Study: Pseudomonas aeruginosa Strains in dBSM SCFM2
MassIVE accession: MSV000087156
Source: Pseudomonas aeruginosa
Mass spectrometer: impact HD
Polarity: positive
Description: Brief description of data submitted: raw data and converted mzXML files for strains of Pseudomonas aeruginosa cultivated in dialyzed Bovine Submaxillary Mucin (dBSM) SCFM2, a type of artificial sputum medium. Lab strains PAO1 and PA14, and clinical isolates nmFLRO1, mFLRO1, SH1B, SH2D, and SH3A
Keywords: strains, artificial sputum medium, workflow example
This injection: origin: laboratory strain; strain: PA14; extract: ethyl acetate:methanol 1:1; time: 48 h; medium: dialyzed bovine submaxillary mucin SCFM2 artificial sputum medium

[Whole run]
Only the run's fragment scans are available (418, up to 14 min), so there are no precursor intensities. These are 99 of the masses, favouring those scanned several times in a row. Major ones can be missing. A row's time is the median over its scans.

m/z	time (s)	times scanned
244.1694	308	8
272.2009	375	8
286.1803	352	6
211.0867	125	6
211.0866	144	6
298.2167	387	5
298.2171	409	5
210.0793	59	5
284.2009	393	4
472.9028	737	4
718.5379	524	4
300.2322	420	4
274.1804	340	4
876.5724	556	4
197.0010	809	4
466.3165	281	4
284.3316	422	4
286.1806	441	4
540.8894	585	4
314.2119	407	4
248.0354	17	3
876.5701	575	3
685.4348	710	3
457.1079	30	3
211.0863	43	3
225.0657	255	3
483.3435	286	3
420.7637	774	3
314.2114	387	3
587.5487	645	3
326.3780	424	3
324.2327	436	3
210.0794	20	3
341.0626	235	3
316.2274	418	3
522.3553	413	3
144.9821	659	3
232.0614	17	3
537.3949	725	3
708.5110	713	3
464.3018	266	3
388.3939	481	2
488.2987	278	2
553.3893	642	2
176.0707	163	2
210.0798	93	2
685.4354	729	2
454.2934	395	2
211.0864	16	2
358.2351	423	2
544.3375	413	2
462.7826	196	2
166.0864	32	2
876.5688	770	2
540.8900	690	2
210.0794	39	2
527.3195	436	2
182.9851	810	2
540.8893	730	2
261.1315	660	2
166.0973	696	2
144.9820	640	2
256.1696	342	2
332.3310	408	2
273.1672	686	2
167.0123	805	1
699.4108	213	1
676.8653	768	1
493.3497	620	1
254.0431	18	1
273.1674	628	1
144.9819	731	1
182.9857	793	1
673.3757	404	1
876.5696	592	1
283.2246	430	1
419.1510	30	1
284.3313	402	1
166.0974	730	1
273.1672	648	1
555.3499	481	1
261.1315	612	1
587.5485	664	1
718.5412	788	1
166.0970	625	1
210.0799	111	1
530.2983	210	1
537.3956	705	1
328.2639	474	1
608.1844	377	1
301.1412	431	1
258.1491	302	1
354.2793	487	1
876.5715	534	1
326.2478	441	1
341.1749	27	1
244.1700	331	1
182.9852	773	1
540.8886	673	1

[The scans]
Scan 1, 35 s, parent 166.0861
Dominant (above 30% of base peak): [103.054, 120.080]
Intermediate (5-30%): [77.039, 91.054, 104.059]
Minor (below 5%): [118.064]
[M+H]+ of C9H11NO2: Phenylalanine, NC(Cc1ccccc1)C(=O)O. (p = 0.93). Likely class: Carboxylic acids and derivatives.
Annotated peaks:
  120.080 C8H10N+ phenylalanine immonium
  103.054 C8H7+ (loss of CH5NO2)
  91.054 C7H7+ benzyl/tropylium
  77.039 C6H5+ phenyl
Structure candidates for C9H11NO2 [M+H]+, most likely first:
  Phenylalanine, NC(Cc1ccccc1)C(=O)O (0.93)
  not listed (0.07)

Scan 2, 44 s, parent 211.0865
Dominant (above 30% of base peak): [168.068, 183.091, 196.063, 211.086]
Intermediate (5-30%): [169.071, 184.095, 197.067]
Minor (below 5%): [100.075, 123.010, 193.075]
Neutral formula C13H10N2O ([M+H]+); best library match Pyocyanin, SMILES Cn1c2cccc(=O)c-2nc2ccccc21. Belongs to Organoheterocyclic compounds > Diazanaphthalenes.
Annotated peaks:
  211.086 precursor
  196.063 C12H8N2O+•
  193.075 C13H9N2+ (loss of H2O)
  183.091 C12H11N2+ (loss of CO)
  168.068 C11H8N2+•

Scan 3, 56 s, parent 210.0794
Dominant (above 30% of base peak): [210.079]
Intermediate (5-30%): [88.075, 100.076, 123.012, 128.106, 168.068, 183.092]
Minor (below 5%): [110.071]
[M+H]+ of C7H15NO4S: 3[N-Morpholino]propane sulfonic acid, O=S(=O)(O)CCCN1CCOCC1. (p = 0.91). Likely class: Oxazinanes. This scan alone may not settle the call.
Annotated peaks:
  210.079 precursor
  168.068 C5H14NO3S+ (loss of C2H2O)
  128.106 C7H14NO+ (*CCCN1CCOCC1)
  123.012 C3H7O3S+ (loss of C4H9NO)
  100.076 C5H10NO+ methylene-morpholinium
  88.075 C4H10NO+ (*N1CCOCC1)
Structure candidates for C7H15NO4S [M+H]+, most likely first:
  3[N-Morpholino]propane sulfonic acid, O=S(=O)(O)CCCN1CCOCC1 (0.91)
  not listed (0.09)

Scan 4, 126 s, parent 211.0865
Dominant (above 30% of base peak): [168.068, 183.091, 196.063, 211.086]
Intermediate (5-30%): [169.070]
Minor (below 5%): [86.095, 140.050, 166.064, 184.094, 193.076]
Level 2: Pyocyanin | C13H10N2O | [M+H]+ | c12cccc(=O)c-1nc1ccccc1n2C. (Diazanaphthalenes).
Annotated peaks:
  211.086 precursor
  196.063 C12H8N2O+•
  193.076 C13H9N2+ (loss of H2O)
  183.091 C12H11N2+ (loss of CO)
  168.068 C11H8N2+•

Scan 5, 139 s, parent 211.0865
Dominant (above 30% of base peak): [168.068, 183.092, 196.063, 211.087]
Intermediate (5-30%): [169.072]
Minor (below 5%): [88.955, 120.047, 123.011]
Tentatively Pyocyanin, C[n+]1c2ccccc2nc2c([O-])cccc21 (C13H10N2O, [M+H]+). (p = 0.61). Likely class: Diazanaphthalenes.
Annotated peaks:
  211.087 precursor
  196.063 C12H8N2O+•
  183.092 C12H11N2+ (loss of CO)
  168.068 C11H8N2+•
Structure candidates for C13H10N2O [M+H]+, most likely first:
  Pyocyanin, C[n+]1c2ccccc2nc2c([O-])cccc21 (0.61)
  not listed (0.39)

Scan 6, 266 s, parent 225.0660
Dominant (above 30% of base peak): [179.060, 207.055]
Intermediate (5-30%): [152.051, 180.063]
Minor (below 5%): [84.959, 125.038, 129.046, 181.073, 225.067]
[M+H]+ of C13H8N2O2: phenazine-1-carboxylic acid, O=C(O)c1cccc2nc3ccccc3nc12. (p = 0.96). Likely class: Diazanaphthalenes.
Annotated peaks:
  225.067 precursor
  207.055 C13H7N2O+ (loss of H2O)
  179.060 C12H7N2+ (loss of CH2O2)
Structure candidates for C13H8N2O2 [M+H]+, most likely first:
  phenazine-1-carboxylic acid, O=C(O)c1cccc2nc3ccccc3nc12 (0.96)
  not listed (0.04)

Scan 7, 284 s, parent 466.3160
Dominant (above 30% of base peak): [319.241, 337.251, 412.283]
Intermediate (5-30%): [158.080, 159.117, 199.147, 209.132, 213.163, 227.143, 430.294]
[M+H]+, C26H43NO6, CC(CCC(=O)NCC(=O)O)C1CCC2C3C(O)CC4CC(O)CCC4(C)C3CC(O)C12C, glycocholic acid [level 2]. Class: Lipids and lipid-like molecules > Steroids and steroid derivatives.
Annotated peaks:
  430.294 C26H40NO4+ (loss of 2 H2O)
  412.283 C26H38NO3+ (loss of 3 H2O)
  337.251 C24H33O+
  319.241 C24H31+
  227.143 C16H19O+
  213.163 C16H21+
  209.132 C16H17+
  199.147 C15H19+
  159.117 C12H15+
  158.080 C7H12NO3+ (*C(C)CCC(=O)NCC(=O)O)

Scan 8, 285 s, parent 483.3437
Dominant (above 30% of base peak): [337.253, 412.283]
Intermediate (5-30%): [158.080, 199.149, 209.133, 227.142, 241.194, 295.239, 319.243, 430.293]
Comes out with scan 7, and together they fit one molecule, C26H43NO6, as [M+H]+ there and [M+NH4]+ here. Tentatively glycocholic acid, CC(CCC(=O)NCC(=O)O)C1CCC2C3C(O)CC4CC(O)CCC4(C)C3CC(O)C12C (C26H43NO6, [M+NH4]+). (p = 0.68). Likely class: Steroids and steroid derivatives.
Annotated peaks:
  430.293 C26H40NO4+ (loss of 2 H2O + NH3)
  412.283 C26H38NO3+
  337.253 C24H33O+
  241.194 C18H25+
  209.133 C16H17+
  199.149 C15H19+
Structure candidates for C26H43NO6 [M+NH4]+, most likely first:
  glycocholic acid, CC(CCC(=O)NCC(=O)O)C1CCC2C3C(O)CC4CC(O)CCC4(C)C3CC(O)C12C (0.68)
  glycohyocholic acid, CC(CCC(=O)NCC(=O)O)C1CCC2C3C(O)C(O)C4CC(O)CCC4(C)C3CCC12C (0.05)
  not listed (0.27)

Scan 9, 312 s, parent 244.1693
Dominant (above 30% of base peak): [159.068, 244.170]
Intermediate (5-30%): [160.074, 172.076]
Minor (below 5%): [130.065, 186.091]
[M+H]+, C16H21NO, CCCCCCCc1cc(=O)c2ccccc2[nH]1, HHQ [level 2] A positional isomer or stereoisomer could give the same spectrum. Class: Quinolines and derivatives.
Annotated peaks:
  244.170 precursor
  186.091 C12H12NO+ (*CCCc1cc(=O)c2ccccc2[nH]1)
  172.076 C11H10NO+ (*CCc1cc(=O)c2ccccc2[nH]1)
  159.068 C10H9NO+•
  130.065 C9H8N+ (loss of C7H14O)

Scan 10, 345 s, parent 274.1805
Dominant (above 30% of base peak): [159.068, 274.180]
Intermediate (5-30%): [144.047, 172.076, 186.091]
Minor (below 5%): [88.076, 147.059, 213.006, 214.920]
Likely formula C17H23NO2 ([M+H]+, ion C17H24NO2+). (p = 0.92). Likely class: Quinolines and derivatives.
Annotated peaks:
  274.180 precursor
  186.091 C12H12NO+ (loss of C5H12O)
  172.076 C11H10NO+ (loss of C6H14O)
  159.068 C10H9NO+•
  88.076 C4H10NO+ (loss of C13H14O)
Structure candidates for C17H23NO2 [M+H]+, most likely first:
  2-n-octyl-4-hydroxyquinoline N-oxide, CCCCCCCCc1cc(O)c2ccccc2[n+]1[O-] (0.48)
  2-heptyl-1-methoxy-4(1H)-quinolinone, CCCCCCCc1cc(=O)c2ccccc2n1OC (0.05)
  not listed (0.47)

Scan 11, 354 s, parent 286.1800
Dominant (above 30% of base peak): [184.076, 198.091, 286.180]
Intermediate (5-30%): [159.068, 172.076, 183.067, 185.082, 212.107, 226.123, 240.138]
C18H23NO2, [M+H]+: CCCCCC=CCc1c(C)c(O)c2ccccc2[n+]1[O-] or an isomer (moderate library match).
Annotated peaks:
  286.180 precursor
  240.138 C16H18NO+ (loss of C2H6O)
  226.123 C15H16NO+ (loss of C3H8O)
  212.107 C14H14NO+ (loss of C4H10O)
  198.091 C13H12NO+ (loss of C5H12O)
  184.076 C12H10NO+ (loss of C6H14O)
  183.067 C12H9NO+•
  172.076 C11H10NO+ (loss of C7H14O)
  159.068 C10H9NO+•

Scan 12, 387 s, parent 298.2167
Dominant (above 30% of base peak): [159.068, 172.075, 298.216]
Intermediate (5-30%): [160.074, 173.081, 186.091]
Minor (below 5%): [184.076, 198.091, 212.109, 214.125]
Tentatively CCCCCCCCC=CCc1cc(=O)c2ccccc2[nH]1 or a related isomer (C20H27NO, [M+H]+). (p = 0.53). Likely class: Quinolines and derivatives.
Annotated peaks:
  298.216 precursor
  198.091 C13H12NO+ (loss of C7H16)
  186.091 C12H12NO+ (loss of C8H16)
  184.076 C12H10NO+ (loss of C8H18)
  172.075 C11H10NO+ (loss of C9H18)
  159.068 C10H9NO+•

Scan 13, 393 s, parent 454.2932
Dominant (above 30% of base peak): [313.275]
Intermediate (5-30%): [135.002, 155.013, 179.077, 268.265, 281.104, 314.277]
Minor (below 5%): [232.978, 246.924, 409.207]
[M+H]+ of LPE 16:0, C21H44NO7P (rule-based lipid annotation). The spectrum gives chain length, not branching or attachment site.

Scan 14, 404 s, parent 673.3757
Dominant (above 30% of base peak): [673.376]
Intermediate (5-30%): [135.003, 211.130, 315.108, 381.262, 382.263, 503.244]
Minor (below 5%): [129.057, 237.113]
Tentatively Rha-Rha-C10-C10, CCCCCCCC(CC(=O)O)OC(=O)CC(CCCCCCC)OC1OC(C)C(O)C(O)C1OC1OC(C)C(O)C(O)C1O or a related isomer (C32H58O13, [M+Na]+). (p = 0.63). Likely class: Fatty Acyls.
Annotated peaks:
  673.376 precursor
  503.244 C22H40NaO11+ (loss of C10H18O2)
  381.262 C22H37O5+
  315.108 C14H19O8+
  237.113 C13H17O4+
  211.130 C10H20NaO3+

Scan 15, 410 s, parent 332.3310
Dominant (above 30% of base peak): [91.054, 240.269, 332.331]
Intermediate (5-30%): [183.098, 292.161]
Benzyl-dimethyl-tetradecylammonium, CCCCCCCCCCCCCC[N+](C)(C)Cc1ccccc1 or a close isomer (C23H42N, [M]+). (p = 0.91). Likely class: Benzene and substituted derivatives.
Annotated peaks:
  332.331 precursor
  240.269 C16H34N+ (loss of C7H8)
  91.054 C7H7+
Structure candidates, most likely first:
  Benzyl-dimethyl-tetradecylammonium, CCCCCCCCCCCCCC[N+](C)(C)Cc1ccccc1 as [M]+ (0.44)
  N-benzyl-14-methylpentadecan-1-amine, CC(C)CCCCCCCCCCCCCNCc1ccccc1 as [M+H]+ (0.06)
  N-benzylhexadecan-1-amine, CCCCCCCCCCCCCCCCNCc1ccccc1 as [M+H]+ (0.04)
  not listed (0.46)

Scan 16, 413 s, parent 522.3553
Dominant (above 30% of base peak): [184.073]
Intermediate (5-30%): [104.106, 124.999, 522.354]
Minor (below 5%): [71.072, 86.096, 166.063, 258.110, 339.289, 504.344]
LPC 18:1, C26H52NO7P, [M+H]+; lysophosphatidylcholine by its class-specific fragments.
Annotated peaks:
  522.354 precursor
  504.344 C26H51NO6P+ (loss of H2O)
  184.073 C5H15NO4P+
  124.999 C2H6O4P+
  104.106 C5H14NO+

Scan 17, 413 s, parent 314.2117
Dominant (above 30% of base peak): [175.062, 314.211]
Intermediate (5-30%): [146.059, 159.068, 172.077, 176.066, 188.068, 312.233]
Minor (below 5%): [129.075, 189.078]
Likely formula C20H27NO2 ([M+H]+, ion C20H28NO2+). (p = 0.91). Likely class: Quinolines and derivatives. This scan alone may not settle the call.
Annotated peaks:
  314.211 precursor
  175.062 C10H9NO2+•
  159.068 C10H9NO+•
Structure candidates for C20H27NO2 [M+H]+, most likely first:
  CCCCCCCCCC=Cc1cc(=O)c2ccccc2n1O (in silico) (0.14)
  not listed (0.86)

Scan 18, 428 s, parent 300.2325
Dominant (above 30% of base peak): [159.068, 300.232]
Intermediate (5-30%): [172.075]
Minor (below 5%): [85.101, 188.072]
Likely formula C20H29NO ([M+H]+, ion C20H30NO+). (p = 0.91). Likely class: Quinolines and derivatives.
Annotated peaks:
  300.232 precursor
  172.075 C11H10NO+ (loss of C9H20)
  159.068 C10H9NO+•
  85.101 C6H13+
Structure candidates for C20H29NO [M+H]+, most likely first:
  1-methyl-2-n-decylquinolin-4(1h)-one, CCCCCCCCCCc1cc(=O)c2ccccc2n1C (0.33)
  2-Undecyl-4(1H)-quinolinone, CCCCCCCCCCCc1cc(=O)c2ccccc2[nH]1 (0.13)
  not listed (0.54)

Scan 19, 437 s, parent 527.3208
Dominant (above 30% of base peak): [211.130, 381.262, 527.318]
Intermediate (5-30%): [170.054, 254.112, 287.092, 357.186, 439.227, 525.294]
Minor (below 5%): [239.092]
[M+Na]+ of C26H48O9; probably Rha-C10-C10, CCCCCCCC(CC(=O)O)OC(=O)CC(CCCCCCC)OC1OC(C)C(O)C(O)C1O or a near isomer. (p = 0.77). Likely class: Fatty Acyls.
Annotated peaks:
  527.318 precursor
  381.262 C20H38NaO5+ (loss of C6H10O4)
  357.186 C16H30NaO7+ (loss of C10H18O2)
  211.130 C10H20NaO3+

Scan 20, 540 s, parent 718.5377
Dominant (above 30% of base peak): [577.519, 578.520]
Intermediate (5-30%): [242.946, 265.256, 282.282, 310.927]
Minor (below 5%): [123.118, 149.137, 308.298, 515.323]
[M+H]+ of PE 34:1, C39H76NO8P (rule-based lipid annotation).
Annotated peaks:
  577.519 C37H69O4+ (loss of C2H8NO4P)

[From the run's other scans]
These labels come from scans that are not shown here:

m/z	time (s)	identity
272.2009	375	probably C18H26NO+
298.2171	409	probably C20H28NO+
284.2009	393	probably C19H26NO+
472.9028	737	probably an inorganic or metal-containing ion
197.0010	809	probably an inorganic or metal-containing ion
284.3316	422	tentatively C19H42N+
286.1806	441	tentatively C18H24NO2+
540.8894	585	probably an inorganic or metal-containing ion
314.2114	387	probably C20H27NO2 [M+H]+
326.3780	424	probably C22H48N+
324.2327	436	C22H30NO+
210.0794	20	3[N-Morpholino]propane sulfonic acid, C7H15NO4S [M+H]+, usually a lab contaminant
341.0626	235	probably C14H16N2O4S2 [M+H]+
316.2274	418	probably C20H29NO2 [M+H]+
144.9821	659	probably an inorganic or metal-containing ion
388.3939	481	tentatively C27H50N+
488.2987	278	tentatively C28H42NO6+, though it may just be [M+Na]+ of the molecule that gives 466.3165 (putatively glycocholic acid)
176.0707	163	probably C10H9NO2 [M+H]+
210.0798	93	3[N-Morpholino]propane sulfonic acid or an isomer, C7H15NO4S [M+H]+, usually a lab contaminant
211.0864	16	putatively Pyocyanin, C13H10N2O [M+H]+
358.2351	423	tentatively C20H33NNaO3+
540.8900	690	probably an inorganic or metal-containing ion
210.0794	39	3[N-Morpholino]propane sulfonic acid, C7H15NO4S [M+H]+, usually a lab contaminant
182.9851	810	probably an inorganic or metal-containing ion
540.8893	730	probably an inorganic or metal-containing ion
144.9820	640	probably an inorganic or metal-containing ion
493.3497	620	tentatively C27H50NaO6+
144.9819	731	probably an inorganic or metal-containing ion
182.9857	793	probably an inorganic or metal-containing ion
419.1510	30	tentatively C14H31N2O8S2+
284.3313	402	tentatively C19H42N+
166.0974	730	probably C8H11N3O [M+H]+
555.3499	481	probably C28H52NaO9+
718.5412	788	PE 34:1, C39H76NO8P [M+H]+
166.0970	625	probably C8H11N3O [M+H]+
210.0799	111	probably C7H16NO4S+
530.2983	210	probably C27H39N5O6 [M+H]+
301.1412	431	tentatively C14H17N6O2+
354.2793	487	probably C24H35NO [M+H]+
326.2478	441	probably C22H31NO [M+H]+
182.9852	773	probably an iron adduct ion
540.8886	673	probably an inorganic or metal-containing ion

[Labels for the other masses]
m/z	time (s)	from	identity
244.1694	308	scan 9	putatively HHQ, C16H21NO [M+H]+
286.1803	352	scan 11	tentatively CCCCCC=CCc1c(C)c(O)c2ccccc2[n+]1[O-] or an isomer, C18H23NO2 [M+H]+
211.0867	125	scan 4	putatively Pyocyanin, C13H10N2O [M+H]+
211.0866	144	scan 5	tentatively Pyocyanin, C13H10N2O [M+H]+
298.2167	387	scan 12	tentatively CCCCCCCCC=CCc1cc(=O)c2ccccc2[nH]1 or an isomer, C20H27NO [M+H]+
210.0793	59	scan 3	likely 3[N-Morpholino]propane sulfonic acid, C7H15NO4S [M+H]+, usually a lab contaminant
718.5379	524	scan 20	PE 34:1, C39H76NO8P [M+H]+
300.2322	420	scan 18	probably C20H29NO [M+H]+
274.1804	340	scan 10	probably C17H23NO2 [M+H]+
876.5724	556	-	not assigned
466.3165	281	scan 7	putatively glycocholic acid, C26H43NO6 [M+H]+
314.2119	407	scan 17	probably C20H27NO2 [M+H]+
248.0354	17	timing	probably [M+K]+ of the molecule that gives 210.0794 (3[N-Morpholino]propane sulfonic acid), usually a lab contaminant
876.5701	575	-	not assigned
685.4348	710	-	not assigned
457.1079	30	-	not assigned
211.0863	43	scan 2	putatively Pyocyanin, C13H10N2O [M+H]+
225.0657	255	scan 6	phenazine-1-carboxylic acid, C13H8N2O2 [M+H]+
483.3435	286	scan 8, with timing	probably [M+NH4]+ of the molecule that gives 466.3165 (putatively glycocholic acid)
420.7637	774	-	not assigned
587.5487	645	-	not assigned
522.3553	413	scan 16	LPC 18:1, C26H52NO7P [M+H]+
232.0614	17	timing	probably [M+Na]+ of the molecule that gives 210.0794 (3[N-Morpholino]propane sulfonic acid), usually a lab contaminant
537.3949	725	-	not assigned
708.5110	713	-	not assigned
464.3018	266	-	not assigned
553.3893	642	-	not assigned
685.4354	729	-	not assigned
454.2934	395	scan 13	LPE 16:0, C21H44NO7P [M+H]+
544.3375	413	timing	probably [M+Na]+ of the molecule that gives 522.3553 (LPC 18:1)
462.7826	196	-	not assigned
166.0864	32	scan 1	Phenylalanine, C9H11NO2 [M+H]+
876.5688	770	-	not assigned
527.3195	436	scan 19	likely Rha-C10-C10 or an isomer, C26H48O9 [M+Na]+
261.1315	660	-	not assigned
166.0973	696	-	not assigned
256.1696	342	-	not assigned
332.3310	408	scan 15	Benzyl-dimethyl-tetradecylammonium or an isomer, C23H42N [M]+, usually a lab contaminant
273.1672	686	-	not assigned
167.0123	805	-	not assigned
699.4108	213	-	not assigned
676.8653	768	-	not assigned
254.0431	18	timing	probably [M+2Na-H]+ of the molecule that gives 210.0794 (3[N-Morpholino]propane sulfonic acid), usually a lab contaminant
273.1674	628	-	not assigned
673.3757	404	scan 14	tentatively Rha-Rha-C10-C10 or an isomer, C32H58O13 [M+Na]+
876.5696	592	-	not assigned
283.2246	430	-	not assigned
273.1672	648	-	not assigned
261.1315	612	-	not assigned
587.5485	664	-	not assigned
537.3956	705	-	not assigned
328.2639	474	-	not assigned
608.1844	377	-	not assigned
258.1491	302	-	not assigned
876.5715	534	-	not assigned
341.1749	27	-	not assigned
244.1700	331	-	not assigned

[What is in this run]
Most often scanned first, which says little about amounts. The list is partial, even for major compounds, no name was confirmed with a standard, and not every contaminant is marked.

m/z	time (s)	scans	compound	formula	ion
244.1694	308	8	putatively HHQ	C16H21NO	[M+H]+
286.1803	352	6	tentatively CCCCCC=CCc1c(C)c(O)c2ccccc2[n+]1[O-] or an isomer	C18H23NO2	[M+H]+
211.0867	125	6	putatively Pyocyanin	C13H10N2O	[M+H]+
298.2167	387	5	tentatively CCCCCCCCC=CCc1cc(=O)c2ccccc2[nH]1 or an isomer	C20H27NO	[M+H]+
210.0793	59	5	likely 3[N-Morpholino]propane sulfonic acid, usually a lab contaminant	C7H15NO4S	[M+H]+
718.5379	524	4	PE 34:1	C39H76NO8P	[M+H]+
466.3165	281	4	putatively glycocholic acid	C26H43NO6	[M+H]+
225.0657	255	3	phenazine-1-carboxylic acid	C13H8N2O2	[M+H]+
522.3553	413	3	LPC 18:1	C26H52NO7P	[M+H]+
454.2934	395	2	LPE 16:0	C21H44NO7P	[M+H]+
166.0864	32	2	Phenylalanine	C9H11NO2	[M+H]+
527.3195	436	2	likely Rha-C10-C10 or an isomer	C26H48O9	[M+Na]+
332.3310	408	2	Benzyl-dimethyl-tetradecylammonium or an isomer, usually a lab contaminant	C23H42N	[M]+
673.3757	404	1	tentatively Rha-Rha-C10-C10 or an isomer	C32H58O13	[M+Na]+